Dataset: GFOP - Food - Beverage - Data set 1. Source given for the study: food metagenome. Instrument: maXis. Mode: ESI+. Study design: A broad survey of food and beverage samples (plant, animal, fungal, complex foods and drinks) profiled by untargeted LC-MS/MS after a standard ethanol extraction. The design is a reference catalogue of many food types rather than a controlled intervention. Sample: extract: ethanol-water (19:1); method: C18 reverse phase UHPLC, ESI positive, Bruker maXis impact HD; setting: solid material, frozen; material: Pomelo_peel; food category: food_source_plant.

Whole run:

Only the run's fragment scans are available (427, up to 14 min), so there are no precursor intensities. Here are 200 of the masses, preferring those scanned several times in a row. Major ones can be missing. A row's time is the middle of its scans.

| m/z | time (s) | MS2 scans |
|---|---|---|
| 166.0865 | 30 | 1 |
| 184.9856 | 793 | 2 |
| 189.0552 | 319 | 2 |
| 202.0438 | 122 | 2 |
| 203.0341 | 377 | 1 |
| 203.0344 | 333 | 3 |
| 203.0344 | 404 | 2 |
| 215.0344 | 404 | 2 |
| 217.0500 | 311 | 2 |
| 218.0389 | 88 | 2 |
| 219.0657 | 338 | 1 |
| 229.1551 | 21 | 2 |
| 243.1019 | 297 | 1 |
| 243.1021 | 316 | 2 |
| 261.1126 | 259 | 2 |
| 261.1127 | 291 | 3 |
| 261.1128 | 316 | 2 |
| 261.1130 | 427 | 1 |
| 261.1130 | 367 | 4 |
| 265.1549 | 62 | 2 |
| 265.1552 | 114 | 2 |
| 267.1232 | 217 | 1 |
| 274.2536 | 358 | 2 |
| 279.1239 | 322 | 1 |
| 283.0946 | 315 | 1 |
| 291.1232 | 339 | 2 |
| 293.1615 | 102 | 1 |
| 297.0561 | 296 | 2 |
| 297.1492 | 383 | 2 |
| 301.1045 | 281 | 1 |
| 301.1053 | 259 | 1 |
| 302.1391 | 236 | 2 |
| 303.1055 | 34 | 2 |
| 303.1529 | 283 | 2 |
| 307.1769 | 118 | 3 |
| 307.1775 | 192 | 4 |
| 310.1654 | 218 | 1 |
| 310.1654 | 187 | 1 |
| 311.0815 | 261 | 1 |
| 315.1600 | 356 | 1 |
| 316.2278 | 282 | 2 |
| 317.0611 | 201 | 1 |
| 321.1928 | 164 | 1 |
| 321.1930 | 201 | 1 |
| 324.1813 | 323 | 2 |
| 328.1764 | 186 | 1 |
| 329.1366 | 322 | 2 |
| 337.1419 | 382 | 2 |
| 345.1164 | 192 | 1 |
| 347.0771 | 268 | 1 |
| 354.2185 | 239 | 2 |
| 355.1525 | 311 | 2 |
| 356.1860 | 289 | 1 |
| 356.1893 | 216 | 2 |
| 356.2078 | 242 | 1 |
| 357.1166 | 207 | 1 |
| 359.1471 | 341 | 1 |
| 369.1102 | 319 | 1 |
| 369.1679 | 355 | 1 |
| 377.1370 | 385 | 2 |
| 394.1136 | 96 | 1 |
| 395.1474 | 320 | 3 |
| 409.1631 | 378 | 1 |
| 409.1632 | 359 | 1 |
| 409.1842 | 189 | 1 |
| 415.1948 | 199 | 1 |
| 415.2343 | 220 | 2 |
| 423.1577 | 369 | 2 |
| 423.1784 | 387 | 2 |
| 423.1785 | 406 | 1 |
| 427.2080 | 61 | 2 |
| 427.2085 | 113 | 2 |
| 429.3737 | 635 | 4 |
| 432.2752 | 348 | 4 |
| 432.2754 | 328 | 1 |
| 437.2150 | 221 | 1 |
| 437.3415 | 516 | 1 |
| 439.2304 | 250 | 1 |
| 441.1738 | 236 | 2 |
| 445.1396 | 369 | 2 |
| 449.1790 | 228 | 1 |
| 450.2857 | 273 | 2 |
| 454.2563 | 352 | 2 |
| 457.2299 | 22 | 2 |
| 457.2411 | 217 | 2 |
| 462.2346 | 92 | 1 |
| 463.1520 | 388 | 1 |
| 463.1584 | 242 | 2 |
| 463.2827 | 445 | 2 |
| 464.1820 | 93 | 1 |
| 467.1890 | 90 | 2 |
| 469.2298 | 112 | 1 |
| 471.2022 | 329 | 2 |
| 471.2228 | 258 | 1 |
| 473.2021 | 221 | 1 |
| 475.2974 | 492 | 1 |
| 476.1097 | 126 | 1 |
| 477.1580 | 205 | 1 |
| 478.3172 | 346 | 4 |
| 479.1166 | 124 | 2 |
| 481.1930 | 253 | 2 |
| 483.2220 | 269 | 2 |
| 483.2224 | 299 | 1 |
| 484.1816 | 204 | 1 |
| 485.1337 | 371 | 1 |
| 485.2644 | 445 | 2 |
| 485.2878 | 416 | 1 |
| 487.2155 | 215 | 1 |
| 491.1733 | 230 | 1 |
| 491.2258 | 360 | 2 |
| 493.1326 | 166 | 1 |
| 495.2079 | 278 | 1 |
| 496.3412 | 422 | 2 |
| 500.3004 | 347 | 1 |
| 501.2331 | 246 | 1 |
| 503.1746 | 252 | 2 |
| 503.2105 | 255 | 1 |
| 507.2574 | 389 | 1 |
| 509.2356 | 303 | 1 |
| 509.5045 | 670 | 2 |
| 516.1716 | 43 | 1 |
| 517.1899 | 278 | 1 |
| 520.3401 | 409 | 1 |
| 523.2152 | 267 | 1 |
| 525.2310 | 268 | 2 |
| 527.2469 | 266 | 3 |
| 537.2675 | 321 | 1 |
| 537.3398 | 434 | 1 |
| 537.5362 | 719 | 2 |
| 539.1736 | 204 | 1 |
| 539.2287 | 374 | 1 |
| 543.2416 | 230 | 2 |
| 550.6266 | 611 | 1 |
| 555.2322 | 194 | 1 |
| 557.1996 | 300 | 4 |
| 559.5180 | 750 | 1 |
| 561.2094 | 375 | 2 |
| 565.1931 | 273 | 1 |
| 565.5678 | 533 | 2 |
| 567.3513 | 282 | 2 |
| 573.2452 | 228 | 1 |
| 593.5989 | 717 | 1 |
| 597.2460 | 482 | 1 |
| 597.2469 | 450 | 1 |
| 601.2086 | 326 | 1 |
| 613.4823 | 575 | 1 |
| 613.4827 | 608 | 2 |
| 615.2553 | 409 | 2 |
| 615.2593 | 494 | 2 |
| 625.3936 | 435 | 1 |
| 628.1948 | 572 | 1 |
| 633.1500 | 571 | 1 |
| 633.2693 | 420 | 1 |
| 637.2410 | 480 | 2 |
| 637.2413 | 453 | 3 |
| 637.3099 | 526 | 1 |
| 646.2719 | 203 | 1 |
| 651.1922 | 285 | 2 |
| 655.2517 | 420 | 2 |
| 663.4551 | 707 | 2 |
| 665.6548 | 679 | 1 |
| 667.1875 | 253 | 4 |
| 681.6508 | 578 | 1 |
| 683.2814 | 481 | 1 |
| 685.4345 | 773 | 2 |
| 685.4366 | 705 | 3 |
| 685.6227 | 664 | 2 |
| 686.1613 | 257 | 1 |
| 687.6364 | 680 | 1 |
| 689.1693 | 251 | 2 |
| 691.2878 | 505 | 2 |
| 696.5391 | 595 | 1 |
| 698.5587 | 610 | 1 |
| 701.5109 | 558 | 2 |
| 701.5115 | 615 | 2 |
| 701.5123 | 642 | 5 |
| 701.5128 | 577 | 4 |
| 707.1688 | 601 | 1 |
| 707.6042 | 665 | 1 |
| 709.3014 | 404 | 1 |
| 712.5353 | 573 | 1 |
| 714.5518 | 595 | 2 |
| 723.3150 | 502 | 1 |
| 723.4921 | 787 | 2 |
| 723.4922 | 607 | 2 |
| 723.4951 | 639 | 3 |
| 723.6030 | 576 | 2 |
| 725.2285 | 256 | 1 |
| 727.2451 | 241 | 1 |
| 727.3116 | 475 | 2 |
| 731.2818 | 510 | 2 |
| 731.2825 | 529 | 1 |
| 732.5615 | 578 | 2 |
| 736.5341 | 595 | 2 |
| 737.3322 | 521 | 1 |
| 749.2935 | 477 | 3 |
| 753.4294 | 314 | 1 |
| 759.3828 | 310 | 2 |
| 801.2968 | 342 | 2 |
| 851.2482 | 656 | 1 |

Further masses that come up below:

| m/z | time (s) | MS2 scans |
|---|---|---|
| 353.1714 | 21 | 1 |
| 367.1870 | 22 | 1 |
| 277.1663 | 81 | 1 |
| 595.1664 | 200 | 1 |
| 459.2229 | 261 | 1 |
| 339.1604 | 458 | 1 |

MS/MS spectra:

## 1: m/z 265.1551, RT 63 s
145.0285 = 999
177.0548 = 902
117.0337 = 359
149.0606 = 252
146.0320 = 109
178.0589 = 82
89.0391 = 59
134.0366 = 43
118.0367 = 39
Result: [M+H]+, C14H20N2O3, COc1cc(C=CC(=O)NCCCCN)ccc1O, Feruloylputrescine [level 2]. Class: Phenylpropanoids and polyketides > Cinnamic acids and derivatives.

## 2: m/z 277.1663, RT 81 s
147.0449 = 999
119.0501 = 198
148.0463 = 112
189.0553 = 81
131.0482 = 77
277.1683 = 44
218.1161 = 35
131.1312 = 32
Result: Formula C14H20N4O2, ion [M+H]+. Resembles Coumaroyl agmatine (NC(N)=NCCCCNC(=O)C=Cc1ccc(O)cc1) but not peak for peak; possibly an isomer. Compound class: Phenylpropanoids and polyketides > Cinnamic acids and derivatives.

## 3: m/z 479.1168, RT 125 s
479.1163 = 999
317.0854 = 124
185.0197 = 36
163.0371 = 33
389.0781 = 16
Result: [M+Na]+ of C20H24O12; probably apiosylskimmin, O=c1ccc2ccc(OC3OC(COC4OCC(O)(CO)C4O)C(O)C(O)C3O)cc2o1 or a near isomer. Class: Coumarins and derivatives.
Possible structures for C20H24O12 [M+Na]+ (probability): 0.48 apiosylskimmin, O=c1ccc2ccc(OC3OC(COC4OCC(O)(CO)C4O)C(O)C(O)C3O)cc2o1; 0.18 O=c1ccc2ccc(OC3OC(CO)C(O)C(O)C3OC3OCC(O)(CO)C3O)cc2o1; 0.07 O=c1ccc2ccc(OC3OC(COC4OCC(O)C(O)C4O)C(O)C(O)C3O)cc2o1; 0.27 not listed

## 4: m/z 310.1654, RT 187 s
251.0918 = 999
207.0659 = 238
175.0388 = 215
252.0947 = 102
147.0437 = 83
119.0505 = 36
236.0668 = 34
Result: [M]+ of Sinapine (C16H24NO5); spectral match. COc1cc(C=CC(=O)OCC[N+](C)(C)C)cc(OC)c1O. Belongs to Cinnamic acids and derivatives.

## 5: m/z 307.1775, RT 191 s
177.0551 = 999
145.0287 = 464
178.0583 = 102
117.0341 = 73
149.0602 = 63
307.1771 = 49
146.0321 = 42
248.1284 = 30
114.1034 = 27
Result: Feruloyl agmatine, C15H22N4O3, [M+H]+, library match (level 2). SMILES COc1cc(C=CC(=O)NCCCCN=C(N)N)ccc1O. (Phenylpropanoids and polyketides > Cinnamic acids and derivatives)

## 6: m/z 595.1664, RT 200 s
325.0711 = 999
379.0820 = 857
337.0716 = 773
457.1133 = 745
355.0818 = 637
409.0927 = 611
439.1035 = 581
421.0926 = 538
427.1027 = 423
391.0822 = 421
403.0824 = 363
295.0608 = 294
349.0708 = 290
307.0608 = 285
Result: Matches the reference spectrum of Vicenin 2. Formula C27H30O15, ion [M+H]+, structure O=c1cc(-c2ccc(O)cc2)oc2c(C3OC(CO)C(O)C(O)C3O)c(O)c(C3OC(CO)C(O)C(O)C3O)c(O)c12. The isomer 5,7-dihydroxy-3-(4-hydroxyphenyl)-6,8-bis[3,4,5-trihydroxy-6-(hydroxymethyl)oxan-2-yl]chromen-4-one (O=c1c(-c2ccc(O)cc2)coc2c(C3OC(CO)C(O)C(O)C3O)c(O)c(C3OC(CO)C(O)C(O)C3O)c(O)c12) fits about as well. Class: Flavonoids.

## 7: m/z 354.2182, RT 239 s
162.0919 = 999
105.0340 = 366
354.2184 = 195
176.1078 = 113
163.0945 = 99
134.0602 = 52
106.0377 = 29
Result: [M+H]+ of C21H27N3O2, probably N-[4-(3-benzamidopropylamino)butyl]benzamide, O=C(NCCCCNCCCNC(=O)c1ccccc1)c1ccccc1. Class: Benzene and substituted derivatives.
Possible structures for C21H27N3O2 [M+H]+ (probability): 0.72 N-[4-(3-benzamidopropylamino)butyl]benzamide, O=C(NCCCCNCCCNC(=O)c1ccccc1)c1ccccc1; 0.28 not listed

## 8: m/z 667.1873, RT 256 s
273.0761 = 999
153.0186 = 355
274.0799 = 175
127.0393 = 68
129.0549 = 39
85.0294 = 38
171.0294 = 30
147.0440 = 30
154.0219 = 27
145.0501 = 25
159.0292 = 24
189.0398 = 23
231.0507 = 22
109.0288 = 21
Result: [M+H]+ of C30H34O17; probably 6''-O-Malonylnaringin, CC1OC(OC2C(Oc3cc(O)c4c(c3)OC(c3ccc(O)cc3)CC4=O)OC(COC(=O)CC(=O)O)C(O)C2O)C(O)C(O)C1O or a near isomer. Class: Flavonoids.

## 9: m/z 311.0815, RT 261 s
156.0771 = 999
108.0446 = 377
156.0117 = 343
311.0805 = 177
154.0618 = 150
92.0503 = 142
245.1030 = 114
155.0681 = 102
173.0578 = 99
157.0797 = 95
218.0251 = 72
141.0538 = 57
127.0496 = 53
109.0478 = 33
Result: [M+H]+ of C12H14N4O4S, probably Sulfadimethoxine, COc1cc(NS(=O)(=O)c2ccc(N)cc2)nc(OC)n1. Class: Benzene and substituted derivatives.
Possible structures for C12H14N4O4S [M+H]+ (probability): 0.79 Sulfadimethoxine, COc1cc(NS(=O)(=O)c2ccc(N)cc2)nc(OC)n1; 0.09 sulphamoprine, COc1cc(OC)nc(NS(=O)(=O)c2ccc(N)cc2)n1; 0.05 Sulfadoxine, COc1ncnc(NS(=O)(=O)c2ccc(N)cc2)c1OC; 0.07 not listed

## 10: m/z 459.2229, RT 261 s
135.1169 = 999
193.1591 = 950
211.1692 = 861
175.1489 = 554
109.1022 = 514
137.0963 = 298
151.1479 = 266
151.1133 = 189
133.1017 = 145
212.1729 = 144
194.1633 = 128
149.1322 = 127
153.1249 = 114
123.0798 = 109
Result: Precursor loses C12H20O10 to 135.1169. [M+H]+ of C22H34O10; a weak lead is CC1=CC(=O)CC(C)(C)C1CCC(C)OC1OC(COC(=O)CC(=O)O)C(O)C(O)C1O or something close to it. Class: Fatty Acyls.

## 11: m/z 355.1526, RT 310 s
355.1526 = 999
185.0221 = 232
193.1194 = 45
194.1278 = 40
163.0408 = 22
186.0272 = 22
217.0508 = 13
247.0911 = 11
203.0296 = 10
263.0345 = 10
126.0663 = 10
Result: [M+Na]+ of C19H24O5; best candidate, uncertain: Marmin, CC(=CCOc1ccc2ccc(=O)oc2c1)CCC(O)C(C)(C)O. Class: Coumarins and derivatives.
Possible structures for C19H24O5 [M+Na]+ (probability): 0.66 Marmin, CC(=CCOc1ccc2ccc(=O)oc2c1)CCC(O)C(C)(C)O; 0.34 not listed

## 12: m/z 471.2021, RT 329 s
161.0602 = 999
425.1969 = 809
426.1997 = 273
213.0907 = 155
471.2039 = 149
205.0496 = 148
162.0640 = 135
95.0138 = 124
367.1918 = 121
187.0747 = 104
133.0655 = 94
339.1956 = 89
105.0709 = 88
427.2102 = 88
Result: Tentative: Limonin (C26H30O8, [M+H]+), CC1(C)OC2CC(=O)OCC23C1CC(=O)C1(C)C3CCC2(C)C(c3ccoc3)OC(=O)C3OC321, or a close isomer. Class: Prenol lipids.

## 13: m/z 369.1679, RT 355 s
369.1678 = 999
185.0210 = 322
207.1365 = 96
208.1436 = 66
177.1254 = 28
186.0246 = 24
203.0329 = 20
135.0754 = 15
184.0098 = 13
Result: [M+Na]+ of C20H26O5; best candidate, uncertain: COC(C)(C)C(O)CCC(C)=CCOc1ccc2ccc(=O)oc2c1.
Possible structures for C20H26O5 [M+Na]+ (probability): 0.55 COC(C)(C)C(O)CCC(C)=CCOc1ccc2ccc(=O)oc2c1; 0.45 not listed

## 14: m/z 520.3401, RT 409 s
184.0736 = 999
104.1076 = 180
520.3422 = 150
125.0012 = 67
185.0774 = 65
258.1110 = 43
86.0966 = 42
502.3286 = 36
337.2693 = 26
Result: Fragments are those of a lysophosphatidylcholine. Mass fits LPC 18:2, C26H50NO7P, as [M+H]+. Double-bond position and branching are not determined.

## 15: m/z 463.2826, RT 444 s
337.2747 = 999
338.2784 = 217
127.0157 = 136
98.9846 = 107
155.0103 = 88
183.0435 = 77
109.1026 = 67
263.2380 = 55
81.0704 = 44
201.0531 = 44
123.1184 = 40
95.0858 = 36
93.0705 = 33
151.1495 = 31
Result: [M+H]+ of C23H43O7P; a weak lead is CCCCCC=CCC=CCCCCCCCC(=O)OCC(O)COP(=O)(O)OCC or something close to it. Class: Glycerophospholipids.
Possible structures for C23H43O7P [M+H]+ (probability): 0.41 CCCCCC=CCC=CCCCCCCCC(=O)OCC(O)COP(=O)(O)OCC; 0.05 CCCCCC=CCC=CCCCCCCCC(=O)OC(CO)COP(=O)(O)OCC (in silico); 0.54 not listed

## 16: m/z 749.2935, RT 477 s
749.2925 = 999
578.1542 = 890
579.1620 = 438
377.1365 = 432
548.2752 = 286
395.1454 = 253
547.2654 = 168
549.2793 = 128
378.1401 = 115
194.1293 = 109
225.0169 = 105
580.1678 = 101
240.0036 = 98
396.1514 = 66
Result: [M+Na]+ of C42H46O11; a weak lead is CC(=CCOc1c2c(cc3occc13)OC1(C=C2)OC(CCC(C)=CCOc2c3ccoc3cc3oc(=O)ccc23)C(C)(C)O1)CCC(O)C(C)(C)O or something close to it. Class: Coumarins and derivatives.
Possible structures for C42H46O11 [M+Na]+ (probability): 0.37 CC(=CCOc1c2c(cc3occc13)OC1(C=C2)OC(CCC(C)=CCOc2c3ccoc3cc3oc(=O)ccc23)C(C)(C)O1)CCC(O)C(C)(C)O; 0.19 Paradisin A, CC(=CCOc1c2ccoc2cc2oc(=O)ccc12)CCC(OC(C)(C)C(O)CCC(C)=CCOc1c2ccoc2cc2oc(=O)ccc12)C(C)(C)O; 0.04 CC(=CCOc1c2c(cc3ccoc13)OC1(C=C2)OC(CCC(C)=CCOc2c3ccoc3cc3oc(=O)ccc23)C(C)(C)O1)CCC(O)C(C)(C)O; 0.40 not listed

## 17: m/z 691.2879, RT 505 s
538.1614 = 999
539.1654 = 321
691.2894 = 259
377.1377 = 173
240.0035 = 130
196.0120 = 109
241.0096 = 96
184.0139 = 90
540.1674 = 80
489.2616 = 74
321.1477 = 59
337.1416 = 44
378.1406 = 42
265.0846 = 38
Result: [M+Na]+ of C40H44O9; a weak lead is CC(=CCOc1c2c(cc3occc13)OC1(C=C2)OC(CCC(C)=CCOc2ccc3ccc(=O)oc3c2)C(C)(C)O1)CCC1OC1(C)C or something close to it.
Possible structures for C40H44O9 [M+Na]+ (probability): 0.30 CC(=CCOc1c2c(cc3occc13)OC1(C=C2)OC(CCC(C)=CCOc2ccc3ccc(=O)oc3c2)C(C)(C)O1)CCC1OC1(C)C; 0.14 CC(=CCOc1ccc2c(c1)OC1(C=C2)OC(CCC(C)=CCOc2c3ccoc3cc3oc(=O)ccc23)C(C)(C)O1)CCC1OC1(C)C; 0.05 CC(=CCOc1coc2cc3c(cc12)C=CC1(O3)OC(CCC(C)=CCOc2ccc3ccc(=O)oc3c2)C(C)(C)O1)CCC1OC1(C)C; 0.05 CC(=CCOc1cccc2c1C=CC1(O2)OC(CCC(C)=CCOc2c3ccoc3cc3oc(=O)ccc23)C(C)(C)O1)CCC1OC1(C)C; 0.03 CC(=CCOC1=CC2(Oc3cc4occc4cc31)OC(CCC(C)=CCOc1ccc3ccc(=O)oc3c1)C(C)(C)O2)CCC1OC1(C)C; 0.43 not listed

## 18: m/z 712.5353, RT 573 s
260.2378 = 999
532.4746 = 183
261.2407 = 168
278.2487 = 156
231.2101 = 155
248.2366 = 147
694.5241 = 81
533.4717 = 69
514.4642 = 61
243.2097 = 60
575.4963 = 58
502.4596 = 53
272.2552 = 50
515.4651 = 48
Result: Tentatively the lipid HexCer 34:3;O3 (C40H73NO9, [M+H]+).

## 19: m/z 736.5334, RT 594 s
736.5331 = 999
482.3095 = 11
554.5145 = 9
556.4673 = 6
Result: Tentatively the lipid HexCer 34:2;O3 (C40H75NO9, [M+Na]+). Another ion of the same compound would help confirm this.

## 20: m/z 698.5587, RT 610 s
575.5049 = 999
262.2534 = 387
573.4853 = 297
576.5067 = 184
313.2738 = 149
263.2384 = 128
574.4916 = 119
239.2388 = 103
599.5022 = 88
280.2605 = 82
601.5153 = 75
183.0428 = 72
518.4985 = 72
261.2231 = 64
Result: Tentatively the lipid HexCer 34:2;O2 (C40H75NO8, [M+H]+).

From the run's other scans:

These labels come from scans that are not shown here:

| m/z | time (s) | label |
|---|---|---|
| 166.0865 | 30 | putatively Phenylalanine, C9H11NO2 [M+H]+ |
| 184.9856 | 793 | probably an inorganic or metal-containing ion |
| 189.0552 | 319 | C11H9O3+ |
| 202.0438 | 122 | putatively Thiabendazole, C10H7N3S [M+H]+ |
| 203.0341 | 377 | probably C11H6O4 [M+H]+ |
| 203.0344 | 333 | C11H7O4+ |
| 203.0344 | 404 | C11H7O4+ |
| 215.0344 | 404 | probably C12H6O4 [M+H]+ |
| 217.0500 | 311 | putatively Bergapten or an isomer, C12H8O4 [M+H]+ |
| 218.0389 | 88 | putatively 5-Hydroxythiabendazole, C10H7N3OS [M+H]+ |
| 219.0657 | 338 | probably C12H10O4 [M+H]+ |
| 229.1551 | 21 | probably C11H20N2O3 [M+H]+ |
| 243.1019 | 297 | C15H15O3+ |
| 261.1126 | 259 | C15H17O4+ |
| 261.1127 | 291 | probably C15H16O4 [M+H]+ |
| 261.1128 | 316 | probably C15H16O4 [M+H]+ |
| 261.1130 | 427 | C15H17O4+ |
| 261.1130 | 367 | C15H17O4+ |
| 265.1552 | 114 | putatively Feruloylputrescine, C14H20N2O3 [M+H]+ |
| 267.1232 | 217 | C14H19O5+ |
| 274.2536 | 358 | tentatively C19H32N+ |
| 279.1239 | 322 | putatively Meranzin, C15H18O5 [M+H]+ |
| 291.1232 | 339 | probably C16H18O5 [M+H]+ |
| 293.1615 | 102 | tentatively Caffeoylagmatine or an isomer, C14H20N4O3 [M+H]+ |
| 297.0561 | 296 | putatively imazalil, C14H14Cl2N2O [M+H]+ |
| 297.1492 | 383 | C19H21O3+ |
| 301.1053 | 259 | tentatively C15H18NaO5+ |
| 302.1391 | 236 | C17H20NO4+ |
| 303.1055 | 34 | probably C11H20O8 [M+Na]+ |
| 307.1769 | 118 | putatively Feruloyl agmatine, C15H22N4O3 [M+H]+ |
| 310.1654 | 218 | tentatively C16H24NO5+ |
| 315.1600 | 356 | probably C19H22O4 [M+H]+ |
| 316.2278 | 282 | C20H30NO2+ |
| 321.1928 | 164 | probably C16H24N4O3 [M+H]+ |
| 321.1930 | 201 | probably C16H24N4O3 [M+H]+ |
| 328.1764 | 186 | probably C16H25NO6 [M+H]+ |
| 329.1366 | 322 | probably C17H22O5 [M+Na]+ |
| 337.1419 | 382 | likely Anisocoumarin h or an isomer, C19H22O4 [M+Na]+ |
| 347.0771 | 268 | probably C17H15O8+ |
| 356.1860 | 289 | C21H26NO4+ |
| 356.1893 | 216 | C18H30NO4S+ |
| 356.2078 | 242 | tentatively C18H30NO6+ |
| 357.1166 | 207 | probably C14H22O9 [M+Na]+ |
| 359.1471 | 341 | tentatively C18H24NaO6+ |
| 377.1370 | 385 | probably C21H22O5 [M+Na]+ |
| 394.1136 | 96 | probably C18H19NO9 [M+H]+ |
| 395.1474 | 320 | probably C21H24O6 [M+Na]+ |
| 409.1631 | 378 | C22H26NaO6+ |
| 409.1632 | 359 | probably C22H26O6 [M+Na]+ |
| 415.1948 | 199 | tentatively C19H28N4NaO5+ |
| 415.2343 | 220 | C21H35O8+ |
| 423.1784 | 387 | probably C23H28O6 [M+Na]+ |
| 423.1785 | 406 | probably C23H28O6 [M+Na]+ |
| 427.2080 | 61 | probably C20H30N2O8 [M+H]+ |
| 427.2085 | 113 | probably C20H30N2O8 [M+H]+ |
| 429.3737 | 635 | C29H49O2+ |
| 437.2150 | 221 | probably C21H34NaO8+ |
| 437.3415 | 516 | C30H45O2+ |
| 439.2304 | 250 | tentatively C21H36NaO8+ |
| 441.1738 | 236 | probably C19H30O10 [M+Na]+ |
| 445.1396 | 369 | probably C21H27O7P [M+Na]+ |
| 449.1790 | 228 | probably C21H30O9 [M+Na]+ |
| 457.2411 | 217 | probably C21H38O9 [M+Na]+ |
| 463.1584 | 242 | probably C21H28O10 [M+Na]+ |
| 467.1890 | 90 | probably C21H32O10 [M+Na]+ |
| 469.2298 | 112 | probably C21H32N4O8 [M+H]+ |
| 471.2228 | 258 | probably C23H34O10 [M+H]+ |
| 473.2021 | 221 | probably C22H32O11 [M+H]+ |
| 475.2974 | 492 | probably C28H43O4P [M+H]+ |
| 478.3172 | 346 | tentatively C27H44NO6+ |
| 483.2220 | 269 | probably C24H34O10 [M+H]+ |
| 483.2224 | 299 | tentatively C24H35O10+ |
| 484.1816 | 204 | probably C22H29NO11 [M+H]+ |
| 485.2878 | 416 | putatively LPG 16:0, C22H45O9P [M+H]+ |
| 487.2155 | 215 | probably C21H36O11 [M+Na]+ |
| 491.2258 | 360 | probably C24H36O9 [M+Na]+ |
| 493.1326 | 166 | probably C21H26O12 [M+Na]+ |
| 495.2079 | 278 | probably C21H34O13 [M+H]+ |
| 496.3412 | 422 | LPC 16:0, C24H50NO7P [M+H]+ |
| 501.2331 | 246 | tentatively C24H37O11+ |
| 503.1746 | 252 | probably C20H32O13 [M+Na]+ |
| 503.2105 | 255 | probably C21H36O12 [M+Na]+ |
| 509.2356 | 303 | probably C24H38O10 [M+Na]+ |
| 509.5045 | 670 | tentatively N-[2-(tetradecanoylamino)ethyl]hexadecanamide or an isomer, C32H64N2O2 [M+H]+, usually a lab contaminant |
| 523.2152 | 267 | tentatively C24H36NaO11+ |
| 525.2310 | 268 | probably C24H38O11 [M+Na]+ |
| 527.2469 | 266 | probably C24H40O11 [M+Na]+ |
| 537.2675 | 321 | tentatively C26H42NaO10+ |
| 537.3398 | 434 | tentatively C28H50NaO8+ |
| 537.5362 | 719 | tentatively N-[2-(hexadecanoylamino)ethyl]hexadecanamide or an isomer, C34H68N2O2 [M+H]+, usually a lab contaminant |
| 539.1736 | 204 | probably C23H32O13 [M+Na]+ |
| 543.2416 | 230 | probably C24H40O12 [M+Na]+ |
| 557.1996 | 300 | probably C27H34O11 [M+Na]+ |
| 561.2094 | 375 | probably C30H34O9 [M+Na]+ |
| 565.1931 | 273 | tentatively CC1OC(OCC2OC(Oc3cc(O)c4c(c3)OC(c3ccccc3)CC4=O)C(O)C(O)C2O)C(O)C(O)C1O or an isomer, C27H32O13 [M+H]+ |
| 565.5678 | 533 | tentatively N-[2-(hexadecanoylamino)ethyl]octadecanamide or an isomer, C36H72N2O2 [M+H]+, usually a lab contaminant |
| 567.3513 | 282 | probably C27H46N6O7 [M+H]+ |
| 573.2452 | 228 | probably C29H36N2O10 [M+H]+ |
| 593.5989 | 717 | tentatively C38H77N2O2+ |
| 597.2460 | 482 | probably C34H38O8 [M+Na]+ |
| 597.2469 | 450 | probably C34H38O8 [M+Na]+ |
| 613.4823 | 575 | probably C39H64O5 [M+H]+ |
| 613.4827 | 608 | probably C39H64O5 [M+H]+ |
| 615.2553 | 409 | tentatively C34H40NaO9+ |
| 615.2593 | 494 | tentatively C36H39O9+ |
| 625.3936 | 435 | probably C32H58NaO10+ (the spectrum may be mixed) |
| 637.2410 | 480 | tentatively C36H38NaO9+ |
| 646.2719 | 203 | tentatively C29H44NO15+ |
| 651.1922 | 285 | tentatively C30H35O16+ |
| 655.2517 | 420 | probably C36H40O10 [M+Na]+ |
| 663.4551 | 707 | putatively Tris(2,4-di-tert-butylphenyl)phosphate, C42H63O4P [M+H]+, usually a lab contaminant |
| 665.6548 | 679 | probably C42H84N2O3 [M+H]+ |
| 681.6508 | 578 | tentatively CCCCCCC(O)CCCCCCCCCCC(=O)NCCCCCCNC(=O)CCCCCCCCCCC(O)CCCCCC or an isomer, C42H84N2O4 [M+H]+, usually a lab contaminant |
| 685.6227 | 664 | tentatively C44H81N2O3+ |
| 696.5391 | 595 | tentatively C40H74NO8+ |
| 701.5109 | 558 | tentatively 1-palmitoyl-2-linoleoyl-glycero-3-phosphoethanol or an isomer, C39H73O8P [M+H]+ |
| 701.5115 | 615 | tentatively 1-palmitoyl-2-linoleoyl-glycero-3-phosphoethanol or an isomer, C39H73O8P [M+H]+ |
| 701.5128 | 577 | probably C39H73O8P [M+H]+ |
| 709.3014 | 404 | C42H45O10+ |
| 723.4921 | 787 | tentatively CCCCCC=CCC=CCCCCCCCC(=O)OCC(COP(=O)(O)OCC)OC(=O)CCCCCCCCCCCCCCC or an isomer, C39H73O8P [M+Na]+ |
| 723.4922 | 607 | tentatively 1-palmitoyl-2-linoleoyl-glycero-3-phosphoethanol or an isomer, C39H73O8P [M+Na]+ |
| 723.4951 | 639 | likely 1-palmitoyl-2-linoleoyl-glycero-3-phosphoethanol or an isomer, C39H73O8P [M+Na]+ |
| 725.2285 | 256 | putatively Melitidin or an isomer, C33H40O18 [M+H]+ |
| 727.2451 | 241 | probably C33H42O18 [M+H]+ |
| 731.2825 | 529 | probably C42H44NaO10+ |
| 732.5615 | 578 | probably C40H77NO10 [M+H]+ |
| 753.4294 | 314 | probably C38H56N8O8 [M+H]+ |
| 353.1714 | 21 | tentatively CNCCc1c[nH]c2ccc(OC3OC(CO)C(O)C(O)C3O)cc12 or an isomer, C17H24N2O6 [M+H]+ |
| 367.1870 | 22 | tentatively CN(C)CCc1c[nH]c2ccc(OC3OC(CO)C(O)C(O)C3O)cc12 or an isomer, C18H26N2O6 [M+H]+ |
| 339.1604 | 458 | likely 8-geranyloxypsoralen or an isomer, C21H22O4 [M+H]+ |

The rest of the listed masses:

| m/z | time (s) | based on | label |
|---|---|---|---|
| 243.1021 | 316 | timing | probably [M+H-H2O]+ of the molecule that gives 261.1128 (C15H16O4) |
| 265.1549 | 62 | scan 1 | putatively Feruloylputrescine, C14H20N2O3 [M+H]+ |
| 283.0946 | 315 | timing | probably [M+Na]+ of the molecule that gives 261.1128 (C15H16O4) |
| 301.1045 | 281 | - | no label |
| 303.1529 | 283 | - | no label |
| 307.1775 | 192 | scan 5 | putatively Feruloyl agmatine, C15H22N4O3 [M+H]+ |
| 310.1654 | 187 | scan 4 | putatively Sinapine, C16H24NO5 [M]+ |
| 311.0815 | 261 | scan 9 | likely Sulfadimethoxine, C12H14N4O4S [M+H]+, often an added standard |
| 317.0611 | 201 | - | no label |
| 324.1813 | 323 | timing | probably [M+NH4]+ of the molecule that gives 329.1366 (C17H22O5) |
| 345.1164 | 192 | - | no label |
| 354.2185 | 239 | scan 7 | likely N-[4-(3-benzamidopropylamino)butyl]benzamide, C21H27N3O2 [M+H]+ |
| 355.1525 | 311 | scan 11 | tentatively Marmin, C19H24O5 [M+Na]+ |
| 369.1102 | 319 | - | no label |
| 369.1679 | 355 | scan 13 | tentatively COC(C)(C)C(O)CCC(C)=CCOc1ccc2ccc(=O)oc2c1, C20H26O5 [M+Na]+ |
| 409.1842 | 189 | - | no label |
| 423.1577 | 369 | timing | probably [M+H]+ of the molecule that gives 445.1396 (C21H27O7P) |
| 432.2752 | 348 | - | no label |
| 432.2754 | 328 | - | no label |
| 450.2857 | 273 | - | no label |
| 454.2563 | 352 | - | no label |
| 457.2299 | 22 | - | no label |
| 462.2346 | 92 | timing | probably [M+NH4]+ of the molecule that gives 467.1890 (C21H32O10) |
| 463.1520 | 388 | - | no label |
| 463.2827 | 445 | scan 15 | tentatively CCCCCC=CCC=CCCCCCCCC(=O)OCC(O)COP(=O)(O)OCC or an isomer, C23H43O7P [M+H]+ |
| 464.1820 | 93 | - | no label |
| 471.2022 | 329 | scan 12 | tentatively Limonin or an isomer, C26H30O8 [M+H]+ |
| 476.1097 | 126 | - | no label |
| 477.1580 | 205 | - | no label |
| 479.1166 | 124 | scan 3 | likely apiosylskimmin or an isomer, C20H24O12 [M+Na]+ |
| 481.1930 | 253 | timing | probably [M+H]+ of the molecule that gives 503.1746 (C20H32O13) |
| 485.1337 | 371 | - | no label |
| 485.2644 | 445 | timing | probably [M+Na]+ of the molecule that gives 463.2827 (tentatively CCCCCC=CCC=CCCCCCCCC(=O)OCC(O)COP(=O)(O)OCC or an isomer) |
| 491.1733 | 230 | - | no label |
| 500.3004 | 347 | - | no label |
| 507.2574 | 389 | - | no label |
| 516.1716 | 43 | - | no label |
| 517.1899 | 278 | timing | probably [M+Na]+ of the molecule that gives 495.2079 (C21H34O13) |
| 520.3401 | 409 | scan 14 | LPC 18:2, C26H50NO7P [M+H]+ |
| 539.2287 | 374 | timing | probably [M+H]+ of the molecule that gives 561.2094 (C30H34O9) |
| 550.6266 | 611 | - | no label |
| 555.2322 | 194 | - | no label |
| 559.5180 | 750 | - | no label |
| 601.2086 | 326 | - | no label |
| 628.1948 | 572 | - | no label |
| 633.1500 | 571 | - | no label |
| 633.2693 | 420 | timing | probably [M+H]+ of the molecule that gives 655.2517 (C36H40O10) |
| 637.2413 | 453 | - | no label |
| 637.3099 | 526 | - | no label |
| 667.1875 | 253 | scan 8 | likely 6''-O-Malonylnaringin or an isomer, C30H34O17 [M+H]+ |
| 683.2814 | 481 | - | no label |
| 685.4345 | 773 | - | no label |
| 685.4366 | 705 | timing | probably [M+Na]+ of the molecule that gives 663.4551 (putatively Tris(2,4-di-tert-butylphenyl)phosphate), usually a lab contaminant |
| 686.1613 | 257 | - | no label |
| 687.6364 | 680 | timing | probably [M+Na]+ of the molecule that gives 665.6548 (C42H84N2O3) |
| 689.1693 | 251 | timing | probably [M+Na]+ of the molecule that gives 667.1875 (likely 6''-O-Malonylnaringin or an isomer) |
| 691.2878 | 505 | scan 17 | tentatively CC(=CCOc1c2c(cc3occc13)OC1(C=C2)OC(CCC(C)=CCOc2ccc3ccc(=O)oc3c2)C(C)(C)O1)CCC1OC1(C)C or an isomer, C40H44O9 [M+Na]+ |
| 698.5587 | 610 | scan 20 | tentatively HexCer 34:2;O2, C40H75NO8 [M+H]+ |
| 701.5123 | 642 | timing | probably [M+H]+ of the molecule that gives 723.4951 (C39H73O8P) |
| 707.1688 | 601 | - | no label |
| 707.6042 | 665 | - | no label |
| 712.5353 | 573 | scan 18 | tentatively HexCer 34:3;O3, C40H73NO9 [M+H]+ |
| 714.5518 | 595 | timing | probably [M+H]+ of the molecule that gives 736.5341 (tentatively HexCer 34:2;O3) |
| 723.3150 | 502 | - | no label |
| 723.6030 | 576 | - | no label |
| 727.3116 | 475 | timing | probably [M+H]+ of the molecule that gives 749.2935 (C42H46O11) |
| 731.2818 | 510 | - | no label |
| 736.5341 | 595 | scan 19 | tentatively HexCer 34:2;O3, C40H75NO9 [M+Na]+ |
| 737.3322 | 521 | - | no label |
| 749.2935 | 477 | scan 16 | tentatively CC(=CCOc1c2c(cc3occc13)OC1(C=C2)OC(CCC(C)=CCOc2c3ccoc3cc3oc(=O)ccc23)C(C)(C)O1)CCC(O)C(C)(C)O or an isomer, C42H46O11 [M+Na]+ |
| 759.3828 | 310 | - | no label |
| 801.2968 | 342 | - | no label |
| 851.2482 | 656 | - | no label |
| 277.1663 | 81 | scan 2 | tentatively Coumaroyl agmatine or an isomer, C14H20N4O2 [M+H]+ |
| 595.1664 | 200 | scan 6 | putatively Vicenin 2 or an isomer, C27H30O15 [M+H]+ |
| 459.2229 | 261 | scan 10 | tentatively CC1=CC(=O)CC(C)(C)C1CCC(C)OC1OC(COC(=O)CC(=O)O)C(O)C(O)C1O or an isomer, C22H34O10 [M+H]+ |

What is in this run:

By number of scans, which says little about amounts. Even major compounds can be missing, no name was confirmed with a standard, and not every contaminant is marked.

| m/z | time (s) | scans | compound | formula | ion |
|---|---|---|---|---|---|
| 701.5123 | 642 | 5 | likely 1-palmitoyl-2-linoleoyl-glycero-3-phosphoethanol or an isomer | C39H73O8P | probably [M+H]+ |
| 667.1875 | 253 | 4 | likely 6''-O-Malonylnaringin or an isomer | C30H34O17 | [M+H]+ |
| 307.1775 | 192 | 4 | putatively Feruloyl agmatine | C15H22N4O3 | [M+H]+ |
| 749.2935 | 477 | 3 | tentatively CC(=CCOc1c2c(cc3occc13)OC1(C=C2)OC(CCC(C)=CCOc2c3ccoc3cc3oc(=O)ccc23)C(C)(C)O1)CCC(O)C(C)(C)O or an isomer | C42H46O11 | [M+Na]+ |
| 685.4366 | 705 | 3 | putatively Tris(2,4-di-tert-butylphenyl)phosphate, usually a lab contaminant | C42H63O4P | probably [M+Na]+ |
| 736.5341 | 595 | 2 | tentatively HexCer 34:2;O3 | C40H75NO9 | [M+Na]+ |
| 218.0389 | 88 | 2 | putatively 5-Hydroxythiabendazole | C10H7N3OS | [M+H]+ |
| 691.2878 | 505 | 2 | tentatively CC(=CCOc1c2c(cc3occc13)OC1(C=C2)OC(CCC(C)=CCOc2ccc3ccc(=O)oc3c2)C(C)(C)O1)CCC1OC1(C)C or an isomer | C40H44O9 | [M+Na]+ |
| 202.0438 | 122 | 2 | putatively Thiabendazole | C10H7N3S | [M+H]+ |
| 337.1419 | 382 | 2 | likely Anisocoumarin h or an isomer | C19H22O4 | [M+Na]+ |
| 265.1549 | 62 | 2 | putatively Feruloylputrescine | C14H20N2O3 | [M+H]+ |
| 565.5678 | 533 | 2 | tentatively N-[2-(hexadecanoylamino)ethyl]octadecanamide or an isomer, usually a lab contaminant | C36H72N2O2 | [M+H]+ |
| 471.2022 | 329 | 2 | tentatively Limonin or an isomer | C26H30O8 | [M+H]+ |
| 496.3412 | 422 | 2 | LPC 16:0 | C24H50NO7P | [M+H]+ |
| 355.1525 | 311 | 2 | tentatively Marmin | C19H24O5 | [M+Na]+ |
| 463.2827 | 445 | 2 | tentatively CCCCCC=CCC=CCCCCCCCC(=O)OCC(O)COP(=O)(O)OCC or an isomer | C23H43O7P | [M+H]+ |
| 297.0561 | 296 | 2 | putatively imazalil | C14H14Cl2N2O | [M+H]+ |
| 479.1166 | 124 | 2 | likely apiosylskimmin or an isomer | C20H24O12 | [M+Na]+ |
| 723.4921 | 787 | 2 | tentatively CCCCCC=CCC=CCCCCCCCC(=O)OCC(COP(=O)(O)OCC)OC(=O)CCCCCCCCCCCCCCC or an isomer | C39H73O8P | [M+Na]+ |
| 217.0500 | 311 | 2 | putatively Bergapten or an isomer | C12H8O4 | [M+H]+ |
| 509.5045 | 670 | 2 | tentatively N-[2-(tetradecanoylamino)ethyl]hexadecanamide or an isomer, usually a lab contaminant | C32H64N2O2 | [M+H]+ |
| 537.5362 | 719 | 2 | tentatively N-[2-(hexadecanoylamino)ethyl]hexadecanamide or an isomer, usually a lab contaminant | C34H68N2O2 | [M+H]+ |
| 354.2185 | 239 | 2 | likely N-[4-(3-benzamidopropylamino)butyl]benzamide | C21H27N3O2 | [M+H]+ |
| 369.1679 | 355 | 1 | tentatively COC(C)(C)C(O)CCC(C)=CCOc1ccc2ccc(=O)oc2c1 | C20H26O5 | [M+Na]+ |
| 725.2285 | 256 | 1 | putatively Melitidin or an isomer | C33H40O18 | [M+H]+ |
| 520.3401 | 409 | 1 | LPC 18:2 | C26H50NO7P | [M+H]+ |
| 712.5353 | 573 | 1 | tentatively HexCer 34:3;O3 | C40H73NO9 | [M+H]+ |
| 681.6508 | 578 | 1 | tentatively CCCCCCC(O)CCCCCCCCCCC(=O)NCCCCCCNC(=O)CCCCCCCCCCC(O)CCCCCC or an isomer, usually a lab contaminant | C42H84N2O4 | [M+H]+ |
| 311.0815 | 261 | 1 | likely Sulfadimethoxine, often an added standard | C12H14N4O4S | [M+H]+ |
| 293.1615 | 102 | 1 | tentatively Caffeoylagmatine or an isomer | C14H20N4O3 | [M+H]+ |
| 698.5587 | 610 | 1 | tentatively HexCer 34:2;O2 | C40H75NO8 | [M+H]+ |
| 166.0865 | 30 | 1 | putatively Phenylalanine | C9H11NO2 | [M+H]+ |
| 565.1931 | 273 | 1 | tentatively CC1OC(OCC2OC(Oc3cc(O)c4c(c3)OC(c3ccccc3)CC4=O)C(O)C(O)C2O)C(O)C(O)C1O or an isomer | C27H32O13 | [M+H]+ |
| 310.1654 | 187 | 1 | putatively Sinapine | C16H24NO5 | [M]+ |
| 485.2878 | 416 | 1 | putatively LPG 16:0 | C22H45O9P | [M+H]+ |
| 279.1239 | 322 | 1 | putatively Meranzin | C15H18O5 | [M+H]+ |
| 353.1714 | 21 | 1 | tentatively CNCCc1c[nH]c2ccc(OC3OC(CO)C(O)C(O)C3O)cc12 or an isomer | C17H24N2O6 | [M+H]+ |
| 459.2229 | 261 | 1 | tentatively CC1=CC(=O)CC(C)(C)C1CCC(C)OC1OC(COC(=O)CC(=O)O)C(O)C(O)C1O or an isomer | C22H34O10 | [M+H]+ |
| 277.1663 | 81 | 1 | tentatively Coumaroyl agmatine or an isomer | C14H20N4O2 | [M+H]+ |
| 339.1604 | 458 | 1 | likely 8-geranyloxypsoralen or an isomer | C21H22O4 | [M+H]+ |
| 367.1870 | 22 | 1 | tentatively CN(C)CCc1c[nH]c2ccc(OC3OC(CO)C(O)C(O)C3O)cc12 or an isomer | C18H26N2O6 | [M+H]+ |
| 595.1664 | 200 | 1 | putatively Vicenin 2 or an isomer | C27H30O15 | [M+H]+ |